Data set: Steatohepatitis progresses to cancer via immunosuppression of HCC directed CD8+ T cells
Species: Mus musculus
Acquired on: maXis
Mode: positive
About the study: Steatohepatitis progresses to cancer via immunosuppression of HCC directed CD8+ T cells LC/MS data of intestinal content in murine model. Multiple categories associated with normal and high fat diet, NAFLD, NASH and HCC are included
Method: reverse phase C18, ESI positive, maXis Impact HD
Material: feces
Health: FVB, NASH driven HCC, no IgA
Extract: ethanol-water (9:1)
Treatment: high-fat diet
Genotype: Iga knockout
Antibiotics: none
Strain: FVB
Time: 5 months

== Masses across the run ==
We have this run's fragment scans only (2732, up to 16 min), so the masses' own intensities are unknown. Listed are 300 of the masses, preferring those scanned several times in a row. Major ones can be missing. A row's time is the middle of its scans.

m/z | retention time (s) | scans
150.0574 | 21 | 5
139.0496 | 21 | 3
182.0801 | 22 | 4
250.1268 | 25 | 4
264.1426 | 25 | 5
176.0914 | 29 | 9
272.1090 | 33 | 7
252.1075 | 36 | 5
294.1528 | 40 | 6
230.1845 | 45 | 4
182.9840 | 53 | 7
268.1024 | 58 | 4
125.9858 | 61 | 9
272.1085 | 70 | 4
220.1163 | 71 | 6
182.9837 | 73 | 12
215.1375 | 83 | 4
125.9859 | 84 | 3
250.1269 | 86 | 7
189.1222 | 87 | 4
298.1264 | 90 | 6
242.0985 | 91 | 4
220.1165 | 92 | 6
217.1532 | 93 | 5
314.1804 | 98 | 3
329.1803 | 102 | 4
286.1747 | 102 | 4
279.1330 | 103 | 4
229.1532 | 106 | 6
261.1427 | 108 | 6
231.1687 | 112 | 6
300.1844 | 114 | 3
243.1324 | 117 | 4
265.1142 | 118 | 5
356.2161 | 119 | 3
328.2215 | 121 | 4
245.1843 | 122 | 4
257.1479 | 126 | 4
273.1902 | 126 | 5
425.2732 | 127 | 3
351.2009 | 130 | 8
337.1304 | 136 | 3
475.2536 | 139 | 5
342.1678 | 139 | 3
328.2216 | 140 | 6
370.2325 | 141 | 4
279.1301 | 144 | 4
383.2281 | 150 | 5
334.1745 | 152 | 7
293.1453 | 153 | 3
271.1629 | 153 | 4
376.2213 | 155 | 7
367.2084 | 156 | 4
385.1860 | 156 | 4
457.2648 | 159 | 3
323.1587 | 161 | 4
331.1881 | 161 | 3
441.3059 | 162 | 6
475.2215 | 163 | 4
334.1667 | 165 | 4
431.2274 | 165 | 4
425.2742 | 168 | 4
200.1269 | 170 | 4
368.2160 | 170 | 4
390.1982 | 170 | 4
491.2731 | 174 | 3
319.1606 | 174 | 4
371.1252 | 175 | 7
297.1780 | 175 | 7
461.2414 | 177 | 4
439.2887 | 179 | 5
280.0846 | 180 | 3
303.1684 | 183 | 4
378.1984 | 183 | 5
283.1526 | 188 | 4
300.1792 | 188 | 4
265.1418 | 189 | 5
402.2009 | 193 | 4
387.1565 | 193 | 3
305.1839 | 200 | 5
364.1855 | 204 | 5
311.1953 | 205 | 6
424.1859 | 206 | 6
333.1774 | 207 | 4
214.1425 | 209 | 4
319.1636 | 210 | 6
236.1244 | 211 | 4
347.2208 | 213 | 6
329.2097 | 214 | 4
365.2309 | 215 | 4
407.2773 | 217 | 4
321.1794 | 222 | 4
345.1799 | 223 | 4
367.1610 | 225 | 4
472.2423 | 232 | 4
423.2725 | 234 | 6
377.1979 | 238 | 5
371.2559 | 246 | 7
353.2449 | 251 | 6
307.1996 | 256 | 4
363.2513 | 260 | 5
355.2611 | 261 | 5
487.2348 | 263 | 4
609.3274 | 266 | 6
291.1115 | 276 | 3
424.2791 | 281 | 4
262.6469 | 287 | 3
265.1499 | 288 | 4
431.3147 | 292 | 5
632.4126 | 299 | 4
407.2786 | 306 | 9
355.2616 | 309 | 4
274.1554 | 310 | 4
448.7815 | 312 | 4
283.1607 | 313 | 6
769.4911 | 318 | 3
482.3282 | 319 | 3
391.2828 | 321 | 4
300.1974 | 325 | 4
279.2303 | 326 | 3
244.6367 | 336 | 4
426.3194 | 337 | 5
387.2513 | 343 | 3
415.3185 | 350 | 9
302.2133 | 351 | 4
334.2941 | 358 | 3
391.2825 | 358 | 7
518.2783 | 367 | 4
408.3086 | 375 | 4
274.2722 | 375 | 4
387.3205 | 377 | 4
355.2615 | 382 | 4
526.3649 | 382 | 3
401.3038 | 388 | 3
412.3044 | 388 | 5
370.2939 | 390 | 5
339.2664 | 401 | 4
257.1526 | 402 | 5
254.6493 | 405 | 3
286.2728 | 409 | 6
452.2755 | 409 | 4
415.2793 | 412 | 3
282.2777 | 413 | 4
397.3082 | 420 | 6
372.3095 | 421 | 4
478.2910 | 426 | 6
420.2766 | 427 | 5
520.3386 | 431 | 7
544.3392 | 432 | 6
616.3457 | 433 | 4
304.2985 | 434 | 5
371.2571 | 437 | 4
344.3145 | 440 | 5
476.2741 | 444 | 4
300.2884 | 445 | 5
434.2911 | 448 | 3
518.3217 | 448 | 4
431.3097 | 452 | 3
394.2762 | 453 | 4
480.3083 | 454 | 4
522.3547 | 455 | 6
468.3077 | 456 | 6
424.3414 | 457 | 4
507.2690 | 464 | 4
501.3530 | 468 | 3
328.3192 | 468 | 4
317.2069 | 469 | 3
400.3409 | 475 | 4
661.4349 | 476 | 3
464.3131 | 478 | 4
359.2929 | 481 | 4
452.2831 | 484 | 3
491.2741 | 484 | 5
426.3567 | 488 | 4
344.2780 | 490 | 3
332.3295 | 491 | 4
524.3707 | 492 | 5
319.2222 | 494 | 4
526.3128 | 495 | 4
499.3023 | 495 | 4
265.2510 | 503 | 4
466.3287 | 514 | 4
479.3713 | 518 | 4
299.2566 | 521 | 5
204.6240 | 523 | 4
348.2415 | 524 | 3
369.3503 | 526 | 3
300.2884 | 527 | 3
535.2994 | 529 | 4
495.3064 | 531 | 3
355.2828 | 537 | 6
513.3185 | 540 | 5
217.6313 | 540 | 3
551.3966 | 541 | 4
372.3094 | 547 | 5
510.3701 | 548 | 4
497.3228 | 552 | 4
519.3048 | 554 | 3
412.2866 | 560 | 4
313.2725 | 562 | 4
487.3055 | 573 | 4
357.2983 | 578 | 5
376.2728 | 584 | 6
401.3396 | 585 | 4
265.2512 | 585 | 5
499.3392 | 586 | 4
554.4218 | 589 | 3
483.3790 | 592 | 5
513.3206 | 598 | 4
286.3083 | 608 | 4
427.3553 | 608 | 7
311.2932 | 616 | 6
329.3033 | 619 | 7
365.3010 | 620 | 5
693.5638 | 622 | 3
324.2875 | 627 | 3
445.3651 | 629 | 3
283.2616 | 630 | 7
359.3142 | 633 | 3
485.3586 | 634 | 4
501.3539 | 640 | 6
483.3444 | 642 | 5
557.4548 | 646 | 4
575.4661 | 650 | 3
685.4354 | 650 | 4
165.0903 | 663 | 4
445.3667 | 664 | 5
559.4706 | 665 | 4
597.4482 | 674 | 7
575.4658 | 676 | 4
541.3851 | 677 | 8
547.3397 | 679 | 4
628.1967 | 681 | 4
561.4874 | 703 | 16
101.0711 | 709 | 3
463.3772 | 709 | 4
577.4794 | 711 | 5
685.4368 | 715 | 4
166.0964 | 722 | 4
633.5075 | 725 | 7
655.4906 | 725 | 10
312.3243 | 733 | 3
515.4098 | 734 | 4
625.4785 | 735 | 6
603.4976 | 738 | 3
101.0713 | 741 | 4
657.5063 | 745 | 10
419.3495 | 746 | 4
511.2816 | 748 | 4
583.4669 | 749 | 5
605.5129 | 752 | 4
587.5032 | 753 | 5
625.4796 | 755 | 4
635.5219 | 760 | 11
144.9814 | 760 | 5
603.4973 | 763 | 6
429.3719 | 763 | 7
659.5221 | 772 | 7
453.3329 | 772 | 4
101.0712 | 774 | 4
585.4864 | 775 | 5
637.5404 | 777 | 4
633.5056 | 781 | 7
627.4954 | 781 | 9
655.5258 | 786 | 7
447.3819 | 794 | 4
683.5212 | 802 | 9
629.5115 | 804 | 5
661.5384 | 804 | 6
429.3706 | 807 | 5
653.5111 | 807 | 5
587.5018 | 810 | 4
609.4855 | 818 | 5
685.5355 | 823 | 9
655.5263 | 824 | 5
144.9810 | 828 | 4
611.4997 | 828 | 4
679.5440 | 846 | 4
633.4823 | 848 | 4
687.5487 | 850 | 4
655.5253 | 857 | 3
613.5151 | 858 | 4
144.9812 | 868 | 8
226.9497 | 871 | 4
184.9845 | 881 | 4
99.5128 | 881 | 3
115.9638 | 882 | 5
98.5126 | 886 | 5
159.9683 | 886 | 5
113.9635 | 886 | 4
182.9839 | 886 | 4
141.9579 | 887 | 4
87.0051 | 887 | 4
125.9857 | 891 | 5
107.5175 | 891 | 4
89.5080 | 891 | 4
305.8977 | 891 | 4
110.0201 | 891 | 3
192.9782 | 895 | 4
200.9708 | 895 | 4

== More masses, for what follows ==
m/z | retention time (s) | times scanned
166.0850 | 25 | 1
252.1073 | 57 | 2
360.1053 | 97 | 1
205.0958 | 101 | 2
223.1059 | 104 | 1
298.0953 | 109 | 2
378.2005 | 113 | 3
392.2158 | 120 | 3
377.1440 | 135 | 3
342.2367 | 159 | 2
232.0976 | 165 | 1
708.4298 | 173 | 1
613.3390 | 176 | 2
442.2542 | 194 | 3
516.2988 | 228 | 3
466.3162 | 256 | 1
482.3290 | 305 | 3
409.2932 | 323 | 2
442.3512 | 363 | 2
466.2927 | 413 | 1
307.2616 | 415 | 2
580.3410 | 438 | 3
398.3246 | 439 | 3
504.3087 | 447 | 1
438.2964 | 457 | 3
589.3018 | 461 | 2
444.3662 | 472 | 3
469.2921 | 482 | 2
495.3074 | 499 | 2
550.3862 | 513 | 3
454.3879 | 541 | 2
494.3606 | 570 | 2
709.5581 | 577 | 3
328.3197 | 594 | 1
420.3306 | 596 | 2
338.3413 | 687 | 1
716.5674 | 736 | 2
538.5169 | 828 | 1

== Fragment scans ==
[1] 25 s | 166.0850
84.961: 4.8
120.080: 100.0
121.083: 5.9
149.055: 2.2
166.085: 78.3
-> Likely Phenylalanine, NC(Cc1ccccc1)C(=O)O (C9H11NO2, [M+H]+). A better scan would help confirm this.
Peaks: 120.080 = C8H10N+ phenylalanine immonium | 166.085 = C9H12NO2+ precursor
Structure candidates for C9H11NO2 [M+H]+, most likely first: Phenylalanine, NC(Cc1ccccc1)C(=O)O (81%) | something else (19%)

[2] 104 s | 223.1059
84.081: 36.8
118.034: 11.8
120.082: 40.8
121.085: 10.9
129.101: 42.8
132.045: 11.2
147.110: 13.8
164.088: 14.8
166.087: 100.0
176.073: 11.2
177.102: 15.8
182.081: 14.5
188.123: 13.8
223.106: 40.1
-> Tentatively Glycyl-phenylalanine, NCC(=O)NC(Cc1ccccc1)C(=O)O or a related isomer (C11H14N2O3, [M+H]+).
Peaks: 84.081 = C5H10N+ (loss of C6H5NO3) | 120.082 = C8H10N+ (loss of C3H5NO3) | 166.087 = C9H12NO2+ (loss of C2H3NO) | 177.102 = C10H13N2O+ (loss of CH2O2) | 182.081 = C9H12NO3+ (loss of C2H3N) | 223.106 = C11H15N2O3+ precursor

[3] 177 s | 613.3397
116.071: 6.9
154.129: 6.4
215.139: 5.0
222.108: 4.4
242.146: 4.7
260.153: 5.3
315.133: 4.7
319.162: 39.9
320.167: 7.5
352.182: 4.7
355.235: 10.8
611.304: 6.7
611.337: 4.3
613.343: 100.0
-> [M+Na]+ of C26H54O14; best candidate, uncertain: HO-PEG13-OH, OCCOCCOCCOCCOCCOCCOCCOCCOCCOCCOCCOCCOCCO. Another ion of the same compound would help confirm this.

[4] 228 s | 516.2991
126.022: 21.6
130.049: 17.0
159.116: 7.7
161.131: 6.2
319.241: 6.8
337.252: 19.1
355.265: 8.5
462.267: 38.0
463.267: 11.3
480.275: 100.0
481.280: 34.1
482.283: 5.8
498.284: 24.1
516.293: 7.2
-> Formula C26H45NO7S, ion [M+H]+. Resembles taurohyocholic acid (CC(CCC(=O)NCCS(=O)(=O)O)C1CCC2C3C(O)C(O)C4CC(O)CCC4(C)C3CCC12C) but not peak for peak; possibly an isomer.
Peaks: 126.022 = C2H8NO3S+ | 462.267 = C26H40NO4S+ (loss of 3 H2O) | 480.275 = C26H42NO5S+ (loss of 2 H2O) | 498.284 = C26H44NO6S+ (loss of H2O) | 516.293 = C26H46NO7S+ precursor

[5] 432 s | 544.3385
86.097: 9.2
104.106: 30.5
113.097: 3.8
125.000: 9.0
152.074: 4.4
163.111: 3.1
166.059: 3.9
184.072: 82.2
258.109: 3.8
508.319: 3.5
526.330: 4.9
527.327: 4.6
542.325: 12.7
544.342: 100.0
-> LPC 20:4, C28H50NO7P, [M+H]+; lysophosphatidylcholine by its class-specific fragments.
Peaks: 86.097 = C5H12N+ | 104.106 = C5H14NO+ | 113.097 = C7H13O+ | 125.000 = C2H6O4P+ | 184.072 = C5H15NO4P+ | 508.319 = C28H47NO5P+ (loss of 2 H2O) | 526.330 = C28H49NO6P+ (loss of H2O) | 544.342 = C28H51NO7P+ precursor

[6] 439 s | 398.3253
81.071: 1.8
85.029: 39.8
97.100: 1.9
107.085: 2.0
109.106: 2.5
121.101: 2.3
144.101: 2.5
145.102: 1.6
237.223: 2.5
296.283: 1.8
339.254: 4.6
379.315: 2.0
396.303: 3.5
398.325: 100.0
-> Lipid: CAR 16:1 (C23H43NO4, [M+H]+). Double-bond position and branching are not determined.
Peaks: 85.029 = C4H5O2+ | 97.100 = C7H13+ | 107.085 = C8H11+ | 121.101 = C9H13+ | 144.101 = C7H14NO2+ | 237.223 = C16H29O+ (loss of C7H15NO3) | 339.254 = C20H35O4+ (loss of C3H9N) | 398.325 = C23H44NO4+ precursor

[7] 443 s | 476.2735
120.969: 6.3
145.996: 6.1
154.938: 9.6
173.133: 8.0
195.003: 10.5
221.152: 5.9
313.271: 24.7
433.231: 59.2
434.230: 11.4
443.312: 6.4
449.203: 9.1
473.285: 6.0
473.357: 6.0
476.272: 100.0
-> Probably LPE 16:0, C21H44NO7P, as [M+Na]+.
Peaks: 120.969 = C2H2O4P+ | 145.996 = C2H6NNaO3P+ | 154.938 = CO7P+ | 173.133 = C13H17+ | 313.271 = C19H37O3+ (loss of C2H7NNaO4P) | 433.231 = C19H39NaO7P+ (loss of C2H5N) | 434.230 = C18H38NNaO7P+ (loss of C3H6) | 476.272 = C21H44NNaO7P+ precursor

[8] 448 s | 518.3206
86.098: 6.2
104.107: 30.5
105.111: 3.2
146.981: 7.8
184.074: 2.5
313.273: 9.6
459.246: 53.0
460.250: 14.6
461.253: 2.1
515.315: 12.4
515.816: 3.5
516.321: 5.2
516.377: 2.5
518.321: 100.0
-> Tentative: LPC 16:0 (C24H50NO7P, [M+Na]+). Branching and the place of the chain on the backbone are not determined.
Peaks: 104.107 = C5H14NO+ | 146.981 = C2H5NaO4P+ | 313.273 = C19H37O3+ | 459.246 = C21H41NaO7P+ (loss of C3H9N) | 518.321 = C24H50NNaO7P+ precursor

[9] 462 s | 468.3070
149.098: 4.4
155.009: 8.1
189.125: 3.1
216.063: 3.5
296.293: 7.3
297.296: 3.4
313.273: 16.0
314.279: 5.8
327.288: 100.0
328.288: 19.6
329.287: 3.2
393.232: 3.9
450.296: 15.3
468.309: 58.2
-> lysophosphatidylethanolamine; LPE 17:0; C22H46NO7P; [M+H]+. The spectrum gives chain length, not branching or attachment site.
Peaks: 155.009 = C3H8O5P+ | 296.293 = C19H38NO+ (loss of C3H9O6P) | 313.273 = C19H37O3+ (loss of C3H10NO4P) | 327.288 = C20H39O3+ (loss of C2H8NO4P) | 450.296 = C22H45NO6P+ (loss of H2O) | 468.309 = C22H47NO7P+ precursor

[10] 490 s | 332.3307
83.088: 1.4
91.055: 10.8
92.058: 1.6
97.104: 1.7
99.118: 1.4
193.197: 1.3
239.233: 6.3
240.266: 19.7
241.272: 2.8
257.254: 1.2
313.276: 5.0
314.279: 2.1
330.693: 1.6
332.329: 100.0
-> Tentatively Benzyl-dimethyl-tetradecylammonium, CCCCCCCCCCCCCC[N+](C)(C)Cc1ccccc1 or a related isomer (C23H42N, [M]+).
Peaks: 91.055 = C7H7+ | 240.266 = C16H34N+ (loss of C7H8) | 332.329 = C23H42N+ precursor

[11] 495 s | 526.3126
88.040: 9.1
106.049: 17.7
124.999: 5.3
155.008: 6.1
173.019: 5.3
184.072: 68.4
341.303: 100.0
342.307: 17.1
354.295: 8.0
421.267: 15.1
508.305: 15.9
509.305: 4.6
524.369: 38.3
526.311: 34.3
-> A weak lead: LPS 18:0, C24H48NO9P, [M+H]+.
Peaks: 88.040 = C3H6NO2+ | 106.049 = C3H8NO3+ | 124.999 = C2H6O4P+ | 155.008 = C3H8O5P+ | 173.019 = C3H10O6P+ | 184.072 = C5H15NO4P+ | 341.303 = C21H41O3+ (loss of C3H8NO6P) | 354.295 = C21H40NO3+ (loss of C3H9O6P) | 421.267 = C21H42O6P+ (loss of C3H7NO3) | 508.305 = C24H47NO8P+ (loss of H2O) | 526.311 = C24H49NO9P+ precursor

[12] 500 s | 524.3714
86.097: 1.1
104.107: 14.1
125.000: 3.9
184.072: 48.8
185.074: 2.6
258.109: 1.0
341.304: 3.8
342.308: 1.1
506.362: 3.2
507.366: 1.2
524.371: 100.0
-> Lipid: LPC 18:0 (C26H54NO7P, [M+H]+).
Peaks: 104.107 = C5H14NO+ | 125.000 = C2H6O4P+ | 184.072 = C5H15NO4P+ | 341.304 = C21H41O3+ (loss of C5H14NO4P) | 506.362 = C26H53NO6P+ (loss of H2O) | 524.371 = C26H55NO7P+ precursor

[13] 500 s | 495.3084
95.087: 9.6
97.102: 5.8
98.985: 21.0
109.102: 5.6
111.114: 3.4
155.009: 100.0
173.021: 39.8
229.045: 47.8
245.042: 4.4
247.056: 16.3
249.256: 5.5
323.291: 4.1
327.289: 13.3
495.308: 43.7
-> Probably LPG O-18:2, C24H47O8P, as [M+H]+.
Peaks: 97.102 = C7H13+ | 98.985 = H4O4P+ | 109.102 = C8H13+ | 155.009 = C3H8O5P+ | 229.045 = C6H14O7P+ | 247.056 = C6H16O8P+ | 249.256 = C18H33+ | 323.291 = C21H39O2+ (loss of C3H9O6P) | 327.289 = C20H39O3+ (loss of C4H9O5P) | 495.308 = C24H48O8P+ precursor

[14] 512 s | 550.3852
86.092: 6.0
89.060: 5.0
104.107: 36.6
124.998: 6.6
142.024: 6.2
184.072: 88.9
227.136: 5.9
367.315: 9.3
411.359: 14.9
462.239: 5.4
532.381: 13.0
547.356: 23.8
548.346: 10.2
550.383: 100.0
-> LPC 20:1, C28H56NO7P, [M+H]+; lysophosphatidylcholine by its class-specific fragments. Double-bond position and branching are not determined.
Peaks: 104.107 = C5H14NO+ | 124.998 = C2H6O4P+ | 142.024 = C2H9NO4P+ | 184.072 = C5H15NO4P+ | 367.315 = C23H43O3+ (loss of C5H14NO4P) | 550.383 = C28H57NO7P+ precursor

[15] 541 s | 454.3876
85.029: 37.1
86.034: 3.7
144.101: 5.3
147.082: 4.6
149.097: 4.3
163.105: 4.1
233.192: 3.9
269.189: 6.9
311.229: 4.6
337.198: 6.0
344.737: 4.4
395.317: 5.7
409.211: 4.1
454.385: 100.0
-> Level 3: CAR 20:1 | C27H51NO4 | [M+H]+. The chain is known only by its carbons and double bonds.
Peaks: 85.029 = C4H5O2+ | 144.101 = C7H14NO2+ | 149.097 = C10H13O+ | 395.317 = C24H43O4+ (loss of C3H9N) | 454.385 = C27H52NO4+ precursor

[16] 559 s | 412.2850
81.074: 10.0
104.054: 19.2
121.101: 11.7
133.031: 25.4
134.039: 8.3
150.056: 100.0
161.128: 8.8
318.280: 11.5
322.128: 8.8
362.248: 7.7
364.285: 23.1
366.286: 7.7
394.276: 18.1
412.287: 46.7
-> Probably FA 18:2 amide of methionine, C23H41NO3S, as [M+H]+.
Peaks: 121.101 = C9H13+ | 133.031 = C5H9O2S+ | 150.056 = C5H12NO2S+ | 362.248 = C22H36NOS+ | 394.276 = C23H40NO2S+ (loss of H2O) | 412.287 = C23H42NO3S+ precursor

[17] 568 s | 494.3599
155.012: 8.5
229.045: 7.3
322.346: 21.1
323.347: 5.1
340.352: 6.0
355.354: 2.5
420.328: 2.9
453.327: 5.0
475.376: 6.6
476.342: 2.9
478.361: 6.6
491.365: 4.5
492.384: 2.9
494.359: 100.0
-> A weak lead: LPE O-20:1, C25H52NO6P, [M+H]+.

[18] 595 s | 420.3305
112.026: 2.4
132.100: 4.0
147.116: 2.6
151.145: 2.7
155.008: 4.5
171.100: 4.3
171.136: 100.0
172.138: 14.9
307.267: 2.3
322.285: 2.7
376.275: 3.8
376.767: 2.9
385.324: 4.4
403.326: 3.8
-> Likely Triethylene glycol bis(2-ethylhexanoate), CCCCC(CC)C(=O)OCCOCCOCCOC(=O)C(CC)CCCC or a close isomer (C22H42O6, [M+NH4]+). A better scan would help confirm this.
Peaks: 171.100 = C9H15O3+ | 171.136 = C10H19O2+
Structure candidates for C22H42O6 [M+NH4]+, most likely first: Triethylene glycol bis(2-ethylhexanoate), CCCCC(CC)C(=O)OCCOCCOCCOC(=O)C(CC)CCCC (33%) | something else (67%)

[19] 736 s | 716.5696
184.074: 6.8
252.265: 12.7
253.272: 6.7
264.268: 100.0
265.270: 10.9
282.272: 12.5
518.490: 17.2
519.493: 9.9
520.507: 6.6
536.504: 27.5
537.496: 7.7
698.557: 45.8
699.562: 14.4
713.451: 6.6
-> C40H77NO9, [M+H]+: HexCer 34:1;O3 or an isomer (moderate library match). Only the total of carbons and double bonds is known.
Peaks: 252.265 = C17H34N+ | 264.268 = C18H34N+ | 518.490 = C34H64NO2+ (loss of C6H14O7) | 536.504 = C34H66NO3+ (loss of C6H12O6)

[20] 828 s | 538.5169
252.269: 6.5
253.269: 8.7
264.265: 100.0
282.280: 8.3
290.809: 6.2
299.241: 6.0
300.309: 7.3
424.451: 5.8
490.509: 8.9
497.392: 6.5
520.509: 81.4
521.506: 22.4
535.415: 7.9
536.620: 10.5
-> Lipid: Cer 18:1;O2/16:0 (C34H67NO3, [M+H]+). Double-bond positions are not determined.
Peaks: 252.269 = C17H34N+ | 264.265 = C18H34N+ | 282.280 = C18H36NO+ | 424.451 = C28H58NO+ (loss of C6H10O2) | 520.509 = C34H66NO2+ (loss of H2O)

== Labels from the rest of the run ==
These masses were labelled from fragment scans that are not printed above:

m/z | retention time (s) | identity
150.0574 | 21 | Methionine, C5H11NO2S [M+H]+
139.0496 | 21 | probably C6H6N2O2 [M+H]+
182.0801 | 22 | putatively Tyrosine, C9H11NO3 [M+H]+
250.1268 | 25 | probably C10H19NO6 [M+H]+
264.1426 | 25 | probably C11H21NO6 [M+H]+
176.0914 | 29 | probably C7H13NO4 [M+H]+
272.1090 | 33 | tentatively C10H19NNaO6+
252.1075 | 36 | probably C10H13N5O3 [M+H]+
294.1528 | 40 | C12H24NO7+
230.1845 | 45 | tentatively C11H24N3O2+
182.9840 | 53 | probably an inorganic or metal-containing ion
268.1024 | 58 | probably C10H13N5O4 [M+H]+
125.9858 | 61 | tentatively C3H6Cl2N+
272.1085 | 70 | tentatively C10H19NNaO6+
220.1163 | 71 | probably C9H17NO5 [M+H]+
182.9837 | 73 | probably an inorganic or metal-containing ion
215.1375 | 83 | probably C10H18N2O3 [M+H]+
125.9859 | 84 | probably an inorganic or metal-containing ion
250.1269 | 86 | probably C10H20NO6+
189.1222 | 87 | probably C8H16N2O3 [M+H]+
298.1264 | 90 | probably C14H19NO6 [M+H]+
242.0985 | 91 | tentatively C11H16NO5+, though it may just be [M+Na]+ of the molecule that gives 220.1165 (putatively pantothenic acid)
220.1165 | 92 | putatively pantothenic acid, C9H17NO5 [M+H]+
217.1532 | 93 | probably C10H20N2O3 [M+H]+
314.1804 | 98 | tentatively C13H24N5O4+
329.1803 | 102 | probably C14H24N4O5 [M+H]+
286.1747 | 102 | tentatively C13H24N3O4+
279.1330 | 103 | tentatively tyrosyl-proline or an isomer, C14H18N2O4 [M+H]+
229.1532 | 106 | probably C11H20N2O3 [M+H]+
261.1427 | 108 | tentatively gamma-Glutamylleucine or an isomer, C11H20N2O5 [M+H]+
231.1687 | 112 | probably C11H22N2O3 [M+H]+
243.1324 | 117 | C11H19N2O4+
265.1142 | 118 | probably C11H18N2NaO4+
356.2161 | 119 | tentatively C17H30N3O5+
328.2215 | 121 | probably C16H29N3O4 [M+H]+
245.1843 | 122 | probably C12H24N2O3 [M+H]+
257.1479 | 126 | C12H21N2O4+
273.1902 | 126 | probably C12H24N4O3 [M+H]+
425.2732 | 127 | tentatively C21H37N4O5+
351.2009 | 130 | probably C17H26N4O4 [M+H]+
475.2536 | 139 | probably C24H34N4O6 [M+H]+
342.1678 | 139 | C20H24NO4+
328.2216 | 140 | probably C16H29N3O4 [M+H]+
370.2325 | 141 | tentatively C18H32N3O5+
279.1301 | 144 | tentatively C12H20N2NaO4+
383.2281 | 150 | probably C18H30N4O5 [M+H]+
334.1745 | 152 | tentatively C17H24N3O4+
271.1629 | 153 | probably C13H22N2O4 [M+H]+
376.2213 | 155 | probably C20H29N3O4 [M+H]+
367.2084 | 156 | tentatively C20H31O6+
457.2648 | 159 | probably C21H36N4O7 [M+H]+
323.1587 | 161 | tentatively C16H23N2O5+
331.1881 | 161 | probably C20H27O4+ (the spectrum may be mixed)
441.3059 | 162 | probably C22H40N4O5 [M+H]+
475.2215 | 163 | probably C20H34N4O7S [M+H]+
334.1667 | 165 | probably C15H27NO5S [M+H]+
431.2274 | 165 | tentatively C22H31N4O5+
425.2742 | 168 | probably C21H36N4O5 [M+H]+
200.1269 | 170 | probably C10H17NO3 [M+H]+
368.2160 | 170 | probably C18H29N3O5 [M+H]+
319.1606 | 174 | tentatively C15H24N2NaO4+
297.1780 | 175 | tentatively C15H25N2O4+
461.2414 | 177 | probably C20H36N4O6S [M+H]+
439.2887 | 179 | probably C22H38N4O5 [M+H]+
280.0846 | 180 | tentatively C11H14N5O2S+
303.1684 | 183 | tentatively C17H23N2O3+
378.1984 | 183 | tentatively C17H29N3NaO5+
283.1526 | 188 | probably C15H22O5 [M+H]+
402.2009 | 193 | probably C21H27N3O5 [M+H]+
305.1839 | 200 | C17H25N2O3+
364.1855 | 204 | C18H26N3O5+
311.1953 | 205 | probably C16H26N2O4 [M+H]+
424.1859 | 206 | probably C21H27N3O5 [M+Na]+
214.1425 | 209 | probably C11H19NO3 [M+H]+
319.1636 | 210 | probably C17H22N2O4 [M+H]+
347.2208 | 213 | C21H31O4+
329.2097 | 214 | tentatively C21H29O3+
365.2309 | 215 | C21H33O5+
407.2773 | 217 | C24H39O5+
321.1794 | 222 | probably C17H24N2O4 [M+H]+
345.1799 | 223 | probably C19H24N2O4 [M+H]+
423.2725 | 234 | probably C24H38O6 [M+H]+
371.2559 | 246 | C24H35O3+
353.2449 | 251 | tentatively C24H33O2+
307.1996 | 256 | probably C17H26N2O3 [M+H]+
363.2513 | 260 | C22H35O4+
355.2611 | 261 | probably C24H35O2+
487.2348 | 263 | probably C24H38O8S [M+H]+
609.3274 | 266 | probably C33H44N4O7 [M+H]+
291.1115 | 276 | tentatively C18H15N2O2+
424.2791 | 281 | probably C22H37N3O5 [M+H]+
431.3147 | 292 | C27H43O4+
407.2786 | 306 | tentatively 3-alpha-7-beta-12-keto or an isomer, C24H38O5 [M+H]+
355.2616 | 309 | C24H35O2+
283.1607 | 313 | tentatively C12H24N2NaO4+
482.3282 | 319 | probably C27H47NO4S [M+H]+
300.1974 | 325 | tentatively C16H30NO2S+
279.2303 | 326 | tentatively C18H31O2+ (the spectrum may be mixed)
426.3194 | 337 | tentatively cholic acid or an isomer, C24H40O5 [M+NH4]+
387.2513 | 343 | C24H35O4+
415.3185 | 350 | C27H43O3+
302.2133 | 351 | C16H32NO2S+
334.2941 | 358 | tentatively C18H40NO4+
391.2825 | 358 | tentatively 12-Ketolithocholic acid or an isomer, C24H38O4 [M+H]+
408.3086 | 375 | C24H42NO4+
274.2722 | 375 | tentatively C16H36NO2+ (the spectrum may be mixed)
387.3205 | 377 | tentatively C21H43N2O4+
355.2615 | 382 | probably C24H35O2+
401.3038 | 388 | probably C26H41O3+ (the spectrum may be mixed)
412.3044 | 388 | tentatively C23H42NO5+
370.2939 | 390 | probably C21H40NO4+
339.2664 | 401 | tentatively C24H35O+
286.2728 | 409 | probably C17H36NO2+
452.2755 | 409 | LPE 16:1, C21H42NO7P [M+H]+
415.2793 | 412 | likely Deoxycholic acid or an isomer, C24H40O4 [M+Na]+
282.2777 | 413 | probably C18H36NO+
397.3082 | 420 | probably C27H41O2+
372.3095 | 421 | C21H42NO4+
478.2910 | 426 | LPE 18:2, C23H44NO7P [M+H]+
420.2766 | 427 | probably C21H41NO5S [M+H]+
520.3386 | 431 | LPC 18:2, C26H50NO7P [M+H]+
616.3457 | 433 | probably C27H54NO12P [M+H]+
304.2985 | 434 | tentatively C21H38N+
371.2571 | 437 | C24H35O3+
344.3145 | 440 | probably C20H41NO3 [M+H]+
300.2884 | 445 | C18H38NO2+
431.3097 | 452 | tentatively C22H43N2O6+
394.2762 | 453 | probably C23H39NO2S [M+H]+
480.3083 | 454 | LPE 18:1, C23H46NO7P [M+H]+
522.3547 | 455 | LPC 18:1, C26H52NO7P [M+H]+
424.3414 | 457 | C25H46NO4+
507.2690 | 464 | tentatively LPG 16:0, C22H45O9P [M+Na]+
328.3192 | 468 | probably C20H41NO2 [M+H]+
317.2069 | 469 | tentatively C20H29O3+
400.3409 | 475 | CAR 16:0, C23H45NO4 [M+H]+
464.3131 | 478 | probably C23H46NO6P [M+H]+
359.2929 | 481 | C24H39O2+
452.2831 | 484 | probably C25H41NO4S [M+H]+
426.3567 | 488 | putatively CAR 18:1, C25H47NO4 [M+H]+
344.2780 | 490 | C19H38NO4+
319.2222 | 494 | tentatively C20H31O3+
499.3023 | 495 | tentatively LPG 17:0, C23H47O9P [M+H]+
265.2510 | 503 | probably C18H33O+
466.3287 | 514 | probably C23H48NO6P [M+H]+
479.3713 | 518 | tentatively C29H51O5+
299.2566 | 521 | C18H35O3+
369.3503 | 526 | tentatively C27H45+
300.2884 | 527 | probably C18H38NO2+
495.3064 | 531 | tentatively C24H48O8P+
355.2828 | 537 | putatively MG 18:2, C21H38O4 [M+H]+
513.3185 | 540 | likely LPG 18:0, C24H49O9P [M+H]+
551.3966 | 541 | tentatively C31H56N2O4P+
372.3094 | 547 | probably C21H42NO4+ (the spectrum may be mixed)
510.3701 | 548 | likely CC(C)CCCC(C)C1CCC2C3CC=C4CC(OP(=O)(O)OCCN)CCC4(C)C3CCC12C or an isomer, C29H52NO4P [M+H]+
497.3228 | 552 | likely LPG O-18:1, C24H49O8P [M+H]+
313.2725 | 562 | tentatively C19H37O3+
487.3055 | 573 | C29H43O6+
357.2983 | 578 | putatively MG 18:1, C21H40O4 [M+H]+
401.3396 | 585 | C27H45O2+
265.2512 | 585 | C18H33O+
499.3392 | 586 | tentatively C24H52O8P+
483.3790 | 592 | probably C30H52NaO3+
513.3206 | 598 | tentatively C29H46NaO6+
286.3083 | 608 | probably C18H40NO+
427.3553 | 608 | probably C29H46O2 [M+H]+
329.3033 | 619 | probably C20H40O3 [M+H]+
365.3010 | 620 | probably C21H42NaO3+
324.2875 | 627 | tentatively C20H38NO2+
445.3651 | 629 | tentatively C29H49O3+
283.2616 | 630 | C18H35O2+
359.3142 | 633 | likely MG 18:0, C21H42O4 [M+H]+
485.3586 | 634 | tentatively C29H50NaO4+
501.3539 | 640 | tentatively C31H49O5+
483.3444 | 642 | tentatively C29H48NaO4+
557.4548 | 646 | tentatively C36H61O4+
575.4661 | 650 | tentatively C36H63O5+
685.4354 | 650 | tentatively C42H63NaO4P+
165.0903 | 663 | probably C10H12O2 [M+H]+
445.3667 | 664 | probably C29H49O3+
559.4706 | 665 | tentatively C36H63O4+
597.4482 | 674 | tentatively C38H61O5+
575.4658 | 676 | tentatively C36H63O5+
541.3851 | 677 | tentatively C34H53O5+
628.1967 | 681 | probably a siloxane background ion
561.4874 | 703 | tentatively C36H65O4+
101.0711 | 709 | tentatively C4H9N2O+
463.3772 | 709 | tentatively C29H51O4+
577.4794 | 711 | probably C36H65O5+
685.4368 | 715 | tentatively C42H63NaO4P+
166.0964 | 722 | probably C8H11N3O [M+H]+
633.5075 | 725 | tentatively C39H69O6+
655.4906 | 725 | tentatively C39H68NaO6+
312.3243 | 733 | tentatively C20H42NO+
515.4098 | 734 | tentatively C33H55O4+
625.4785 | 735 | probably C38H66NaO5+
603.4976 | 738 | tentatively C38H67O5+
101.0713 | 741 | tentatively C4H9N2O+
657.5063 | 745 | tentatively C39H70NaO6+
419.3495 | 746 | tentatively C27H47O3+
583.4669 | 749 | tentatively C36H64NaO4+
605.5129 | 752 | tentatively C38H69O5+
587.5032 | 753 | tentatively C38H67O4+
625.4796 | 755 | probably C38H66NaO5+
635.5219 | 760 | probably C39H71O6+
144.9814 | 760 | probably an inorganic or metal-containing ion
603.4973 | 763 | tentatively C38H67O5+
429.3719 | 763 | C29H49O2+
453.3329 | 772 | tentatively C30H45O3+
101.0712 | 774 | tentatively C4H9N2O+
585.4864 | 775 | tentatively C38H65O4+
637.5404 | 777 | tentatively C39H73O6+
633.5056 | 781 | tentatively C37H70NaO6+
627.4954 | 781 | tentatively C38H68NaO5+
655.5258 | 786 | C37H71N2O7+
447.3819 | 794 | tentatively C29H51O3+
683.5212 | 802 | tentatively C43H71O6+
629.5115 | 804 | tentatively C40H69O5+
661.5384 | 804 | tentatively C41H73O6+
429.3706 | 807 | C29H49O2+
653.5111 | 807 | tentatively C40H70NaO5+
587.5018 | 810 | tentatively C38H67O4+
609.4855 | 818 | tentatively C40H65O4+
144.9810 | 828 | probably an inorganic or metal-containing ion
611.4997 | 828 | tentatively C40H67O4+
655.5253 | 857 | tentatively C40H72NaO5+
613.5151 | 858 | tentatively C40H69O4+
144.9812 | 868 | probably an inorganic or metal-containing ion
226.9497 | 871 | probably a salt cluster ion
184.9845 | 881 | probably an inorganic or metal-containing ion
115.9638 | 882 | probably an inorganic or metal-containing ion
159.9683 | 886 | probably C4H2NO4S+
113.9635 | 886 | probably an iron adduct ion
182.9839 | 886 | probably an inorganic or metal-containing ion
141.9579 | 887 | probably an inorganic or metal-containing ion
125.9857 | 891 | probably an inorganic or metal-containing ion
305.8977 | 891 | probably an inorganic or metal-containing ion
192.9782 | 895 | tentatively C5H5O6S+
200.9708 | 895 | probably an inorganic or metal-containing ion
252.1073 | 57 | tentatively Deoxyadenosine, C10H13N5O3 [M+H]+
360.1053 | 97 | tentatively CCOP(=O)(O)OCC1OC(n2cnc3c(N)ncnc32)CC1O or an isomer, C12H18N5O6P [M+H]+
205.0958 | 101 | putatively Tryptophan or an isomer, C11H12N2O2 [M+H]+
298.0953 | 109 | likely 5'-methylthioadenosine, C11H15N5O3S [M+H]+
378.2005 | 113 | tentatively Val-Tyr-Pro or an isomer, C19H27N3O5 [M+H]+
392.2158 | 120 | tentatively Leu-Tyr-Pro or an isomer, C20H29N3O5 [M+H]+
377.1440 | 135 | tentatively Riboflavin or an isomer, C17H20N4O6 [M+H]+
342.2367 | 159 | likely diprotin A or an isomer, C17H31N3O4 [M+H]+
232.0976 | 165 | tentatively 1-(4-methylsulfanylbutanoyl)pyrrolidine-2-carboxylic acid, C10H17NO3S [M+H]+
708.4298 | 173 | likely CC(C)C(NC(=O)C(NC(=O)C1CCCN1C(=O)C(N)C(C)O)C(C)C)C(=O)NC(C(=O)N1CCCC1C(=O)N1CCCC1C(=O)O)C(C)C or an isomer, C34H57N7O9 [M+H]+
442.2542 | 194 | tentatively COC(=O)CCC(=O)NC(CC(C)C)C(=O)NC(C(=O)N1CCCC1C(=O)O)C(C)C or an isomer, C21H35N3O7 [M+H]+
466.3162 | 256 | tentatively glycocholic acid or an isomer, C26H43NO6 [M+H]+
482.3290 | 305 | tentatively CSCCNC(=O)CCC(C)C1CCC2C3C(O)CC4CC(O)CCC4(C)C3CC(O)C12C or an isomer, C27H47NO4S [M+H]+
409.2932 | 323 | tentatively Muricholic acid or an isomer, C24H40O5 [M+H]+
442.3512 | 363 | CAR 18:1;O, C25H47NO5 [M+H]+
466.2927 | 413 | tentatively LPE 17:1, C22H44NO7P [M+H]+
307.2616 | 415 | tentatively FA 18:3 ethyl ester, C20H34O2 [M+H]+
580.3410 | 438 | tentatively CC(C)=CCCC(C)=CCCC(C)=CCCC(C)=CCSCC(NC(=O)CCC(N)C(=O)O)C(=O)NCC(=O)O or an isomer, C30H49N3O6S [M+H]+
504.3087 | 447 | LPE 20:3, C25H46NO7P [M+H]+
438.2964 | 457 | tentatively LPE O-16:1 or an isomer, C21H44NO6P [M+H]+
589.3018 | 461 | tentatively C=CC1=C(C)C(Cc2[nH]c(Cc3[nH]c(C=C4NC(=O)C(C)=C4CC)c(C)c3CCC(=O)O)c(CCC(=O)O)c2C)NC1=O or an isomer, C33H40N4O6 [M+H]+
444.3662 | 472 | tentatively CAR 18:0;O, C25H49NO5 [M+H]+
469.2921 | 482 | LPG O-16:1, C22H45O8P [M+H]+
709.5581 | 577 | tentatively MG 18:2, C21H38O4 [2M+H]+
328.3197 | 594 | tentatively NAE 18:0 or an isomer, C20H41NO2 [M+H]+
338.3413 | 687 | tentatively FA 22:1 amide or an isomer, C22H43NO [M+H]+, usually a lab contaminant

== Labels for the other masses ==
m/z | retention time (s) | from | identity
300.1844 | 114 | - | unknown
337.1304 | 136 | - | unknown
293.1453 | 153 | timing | probably [M+Na]+ of the molecule that gives 271.1629 (C13H22N2O4)
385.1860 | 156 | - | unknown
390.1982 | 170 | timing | probably [M+Na]+ of the molecule that gives 368.2160 (C18H29N3O5)
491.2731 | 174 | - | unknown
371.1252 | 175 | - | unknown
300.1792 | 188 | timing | probably [M+NH4]+ of the molecule that gives 283.1526 (C15H22O5)
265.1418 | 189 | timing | probably [M+H-H2O]+ of the molecule that gives 283.1526 (C15H22O5)
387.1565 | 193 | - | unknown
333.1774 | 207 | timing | probably [M+Na]+ of the molecule that gives 311.1953 (C16H26N2O4)
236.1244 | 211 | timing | probably [M+Na]+ of the molecule that gives 214.1425 (C11H19NO3)
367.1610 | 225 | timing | probably [M+Na]+ of the molecule that gives 345.1799 (C19H24N2O4)
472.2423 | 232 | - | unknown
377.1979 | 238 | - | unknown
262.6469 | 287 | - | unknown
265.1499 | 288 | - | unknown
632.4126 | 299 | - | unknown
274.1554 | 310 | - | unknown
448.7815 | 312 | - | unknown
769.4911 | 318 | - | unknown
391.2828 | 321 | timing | probably [M+H-H2O]+ of the molecule that gives 409.2932 (tentatively Muricholic acid or an isomer)
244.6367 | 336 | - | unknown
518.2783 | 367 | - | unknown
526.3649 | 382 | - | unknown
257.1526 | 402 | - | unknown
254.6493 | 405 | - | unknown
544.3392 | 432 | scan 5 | LPC 20:4, C28H50NO7P [M+H]+
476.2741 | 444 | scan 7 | likely LPE 16:0, C21H44NO7P [M+Na]+
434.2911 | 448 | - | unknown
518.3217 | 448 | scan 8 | tentatively LPC 16:0 or an isomer, C24H50NO7P [M+Na]+
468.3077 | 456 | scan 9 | LPE 17:0, C22H46NO7P [M+H]+
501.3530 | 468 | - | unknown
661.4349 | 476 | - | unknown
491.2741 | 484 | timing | probably [M+Na]+ of the molecule that gives 469.2921 (LPG O-16:1)
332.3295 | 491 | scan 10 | tentatively Benzyl-dimethyl-tetradecylammonium or an isomer, C23H42N [M]+, usually a lab contaminant
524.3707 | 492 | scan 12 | LPC 18:0, C26H54NO7P [M+H]+
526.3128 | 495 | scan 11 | tentatively LPS 18:0, C24H48NO9P [M+H]+
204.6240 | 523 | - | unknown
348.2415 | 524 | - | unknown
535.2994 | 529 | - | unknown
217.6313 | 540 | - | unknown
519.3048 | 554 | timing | probably [M+Na]+ of the molecule that gives 497.3228 (likely LPG O-18:1)
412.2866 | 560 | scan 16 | likely FA 18:2 amide of methionine, C23H41NO3S [M+H]+
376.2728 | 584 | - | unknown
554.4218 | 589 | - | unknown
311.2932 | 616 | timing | probably [M+H-H2O]+ of the molecule that gives 329.3033 (C20H40O3)
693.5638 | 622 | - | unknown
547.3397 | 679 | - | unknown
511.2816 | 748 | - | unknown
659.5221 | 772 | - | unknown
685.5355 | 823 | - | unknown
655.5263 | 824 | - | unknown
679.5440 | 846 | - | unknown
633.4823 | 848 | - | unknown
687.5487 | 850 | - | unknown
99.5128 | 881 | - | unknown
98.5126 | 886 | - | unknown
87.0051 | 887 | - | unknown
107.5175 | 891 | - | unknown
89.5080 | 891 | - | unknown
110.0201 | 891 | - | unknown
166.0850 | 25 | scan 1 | likely Phenylalanine, C9H11NO2 [M+H]+
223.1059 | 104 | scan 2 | tentatively Glycyl-phenylalanine or an isomer, C11H14N2O3 [M+H]+
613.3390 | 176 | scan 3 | tentatively HO-PEG13-OH, C26H54O14 [M+Na]+, usually a lab contaminant
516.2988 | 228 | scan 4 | tentatively taurohyocholic acid or an isomer, C26H45NO7S [M+H]+
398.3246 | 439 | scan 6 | CAR 16:1, C23H43NO4 [M+H]+
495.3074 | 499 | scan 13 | likely LPG O-18:2, C24H47O8P [M+H]+
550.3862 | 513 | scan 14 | LPC 20:1, C28H56NO7P [M+H]+
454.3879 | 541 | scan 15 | CAR 20:1, C27H51NO4 [M+H]+
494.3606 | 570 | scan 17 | tentatively LPE O-20:1, C25H52NO6P [M+H]+
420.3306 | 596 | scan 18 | likely Triethylene glycol bis(2-ethylhexanoate) or an isomer, C22H42O6 [M+NH4]+, usually a lab contaminant
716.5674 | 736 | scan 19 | tentatively HexCer 34:1;O3 or an isomer, C40H77NO9 [M+H]+
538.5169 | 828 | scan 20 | Cer 18:1;O2/16:0, C34H67NO3 [M+H]+

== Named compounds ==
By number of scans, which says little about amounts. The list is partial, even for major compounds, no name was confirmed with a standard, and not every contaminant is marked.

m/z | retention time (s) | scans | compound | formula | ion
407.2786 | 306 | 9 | tentatively 3-alpha-7-beta-12-keto or an isomer | C24H38O5 | [M+H]+
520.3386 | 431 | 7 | LPC 18:2 | C26H50NO7P | [M+H]+
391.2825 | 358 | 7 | tentatively 12-Ketolithocholic acid or an isomer | C24H38O4 | [M+H]+
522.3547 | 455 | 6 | LPC 18:1 | C26H52NO7P | [M+H]+
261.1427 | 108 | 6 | tentatively gamma-Glutamylleucine or an isomer | C11H20N2O5 | [M+H]+
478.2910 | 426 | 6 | LPE 18:2 | C23H44NO7P | [M+H]+
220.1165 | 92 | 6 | putatively pantothenic acid | C9H17NO5 | [M+H]+
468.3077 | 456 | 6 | LPE 17:0 | C22H46NO7P | [M+H]+
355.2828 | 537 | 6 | putatively MG 18:2 | C21H38O4 | [M+H]+
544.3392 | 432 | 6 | LPC 20:4 | C28H50NO7P | [M+H]+
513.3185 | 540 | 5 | likely LPG 18:0 | C24H49O9P | [M+H]+
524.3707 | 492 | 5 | LPC 18:0 | C26H54NO7P | [M+H]+
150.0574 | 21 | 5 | Methionine | C5H11NO2S | [M+H]+
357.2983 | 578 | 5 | putatively MG 18:1 | C21H40O4 | [M+H]+
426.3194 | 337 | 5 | tentatively cholic acid or an isomer | C24H40O5 | [M+NH4]+
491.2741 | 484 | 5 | LPG O-16:1 | C22H45O8P | probably [M+Na]+
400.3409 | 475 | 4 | CAR 16:0 | C23H45NO4 | [M+H]+
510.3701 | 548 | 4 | likely CC(C)CCCC(C)C1CCC2C3CC=C4CC(OP(=O)(O)OCCN)CCC4(C)C3CCC12C or an isomer | C29H52NO4P | [M+H]+
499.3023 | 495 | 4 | tentatively LPG 17:0 | C23H47O9P | [M+H]+
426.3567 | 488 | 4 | putatively CAR 18:1 | C25H47NO4 | [M+H]+
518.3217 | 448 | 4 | tentatively LPC 16:0 or an isomer | C24H50NO7P | [M+Na]+
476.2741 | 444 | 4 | likely LPE 16:0 | C21H44NO7P | [M+Na]+
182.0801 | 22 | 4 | putatively Tyrosine | C9H11NO3 | [M+H]+
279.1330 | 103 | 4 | tentatively tyrosyl-proline or an isomer | C14H18N2O4 | [M+H]+
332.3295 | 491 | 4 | tentatively Benzyl-dimethyl-tetradecylammonium or an isomer, usually a lab contaminant | C23H42N | [M]+
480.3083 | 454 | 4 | LPE 18:1 | C23H46NO7P | [M+H]+
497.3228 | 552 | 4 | likely LPG O-18:1 | C24H49O8P | [M+H]+
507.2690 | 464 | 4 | tentatively LPG 16:0 | C22H45O9P | [M+Na]+
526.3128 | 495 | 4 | tentatively LPS 18:0 | C24H48NO9P | [M+H]+
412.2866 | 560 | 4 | likely FA 18:2 amide of methionine | C23H41NO3S | [M+H]+
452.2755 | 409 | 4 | LPE 16:1 | C21H42NO7P | [M+H]+
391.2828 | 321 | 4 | tentatively Muricholic acid or an isomer | C24H40O5 | probably [M+H-H2O]+
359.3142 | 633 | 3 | likely MG 18:0 | C21H42O4 | [M+H]+
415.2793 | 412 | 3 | likely Deoxycholic acid or an isomer | C24H40O4 | [M+Na]+
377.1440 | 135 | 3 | tentatively Riboflavin or an isomer | C17H20N4O6 | [M+H]+
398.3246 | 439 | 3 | CAR 16:1 | C23H43NO4 | [M+H]+
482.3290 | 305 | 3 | tentatively CSCCNC(=O)CCC(C)C1CCC2C3C(O)CC4CC(O)CCC4(C)C3CC(O)C12C or an isomer | C27H47NO4S | [M+H]+
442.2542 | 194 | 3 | tentatively COC(=O)CCC(=O)NC(CC(C)C)C(=O)NC(C(=O)N1CCCC1C(=O)O)C(C)C or an isomer | C21H35N3O7 | [M+H]+
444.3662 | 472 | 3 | tentatively CAR 18:0;O | C25H49NO5 | [M+H]+
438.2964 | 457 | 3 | tentatively LPE O-16:1 or an isomer | C21H44NO6P | [M+H]+
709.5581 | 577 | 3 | tentatively MG 18:2 | C21H38O4 | [2M+H]+
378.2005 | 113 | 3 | tentatively Val-Tyr-Pro or an isomer | C19H27N3O5 | [M+H]+
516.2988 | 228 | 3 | tentatively taurohyocholic acid or an isomer | C26H45NO7S | [M+H]+
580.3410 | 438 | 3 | tentatively CC(C)=CCCC(C)=CCCC(C)=CCCC(C)=CCSCC(NC(=O)CCC(N)C(=O)O)C(=O)NCC(=O)O or an isomer | C30H49N3O6S | [M+H]+
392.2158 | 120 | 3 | tentatively Leu-Tyr-Pro or an isomer | C20H29N3O5 | [M+H]+
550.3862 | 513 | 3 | LPC 20:1 | C28H56NO7P | [M+H]+
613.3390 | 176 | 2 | tentatively HO-PEG13-OH, usually a lab contaminant | C26H54O14 | [M+Na]+
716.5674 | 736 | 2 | tentatively HexCer 34:1;O3 or an isomer | C40H77NO9 | [M+H]+
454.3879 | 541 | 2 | CAR 20:1 | C27H51NO4 | [M+H]+
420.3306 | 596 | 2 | likely Triethylene glycol bis(2-ethylhexanoate) or an isomer, usually a lab contaminant | C22H42O6 | [M+NH4]+
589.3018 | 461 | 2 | tentatively C=CC1=C(C)C(Cc2[nH]c(Cc3[nH]c(C=C4NC(=O)C(C)=C4CC)c(C)c3CCC(=O)O)c(CCC(=O)O)c2C)NC1=O or an isomer | C33H40N4O6 | [M+H]+
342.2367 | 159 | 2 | likely diprotin A or an isomer | C17H31N3O4 | [M+H]+
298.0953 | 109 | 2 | likely 5'-methylthioadenosine | C11H15N5O3S | [M+H]+
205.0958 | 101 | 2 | putatively Tryptophan or an isomer | C11H12N2O2 | [M+H]+
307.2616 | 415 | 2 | tentatively FA 18:3 ethyl ester | C20H34O2 | [M+H]+
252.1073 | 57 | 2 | tentatively Deoxyadenosine | C10H13N5O3 | [M+H]+
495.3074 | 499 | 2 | likely LPG O-18:2 | C24H47O8P | [M+H]+
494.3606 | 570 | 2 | tentatively LPE O-20:1 | C25H52NO6P | [M+H]+
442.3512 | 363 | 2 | CAR 18:1;O | C25H47NO5 | [M+H]+
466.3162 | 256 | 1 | tentatively glycocholic acid or an isomer | C26H43NO6 | [M+H]+
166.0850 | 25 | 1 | likely Phenylalanine | C9H11NO2 | [M+H]+
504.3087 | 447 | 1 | LPE 20:3 | C25H46NO7P | [M+H]+
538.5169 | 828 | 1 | Cer 18:1;O2/16:0 | C34H67NO3 | [M+H]+
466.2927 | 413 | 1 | tentatively LPE 17:1 | C22H44NO7P | [M+H]+
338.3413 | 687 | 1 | tentatively FA 22:1 amide or an isomer, usually a lab contaminant | C22H43NO | [M+H]+
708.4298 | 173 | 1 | likely CC(C)C(NC(=O)C(NC(=O)C1CCCN1C(=O)C(N)C(C)O)C(C)C)C(=O)NC(C(=O)N1CCCC1C(=O)N1CCCC1C(=O)O)C(C)C or an isomer | C34H57N7O9 | [M+H]+
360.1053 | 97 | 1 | tentatively CCOP(=O)(O)OCC1OC(n2cnc3c(N)ncnc32)CC1O or an isomer | C12H18N5O6P | [M+H]+
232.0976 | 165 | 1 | tentatively 1-(4-methylsulfanylbutanoyl)pyrrolidine-2-carboxylic acid | C10H17NO3S | [M+H]+
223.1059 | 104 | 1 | tentatively Glycyl-phenylalanine or an isomer | C11H14N2O3 | [M+H]+
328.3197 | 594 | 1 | tentatively NAE 18:0 or an isomer | C20H41NO2 | [M+H]+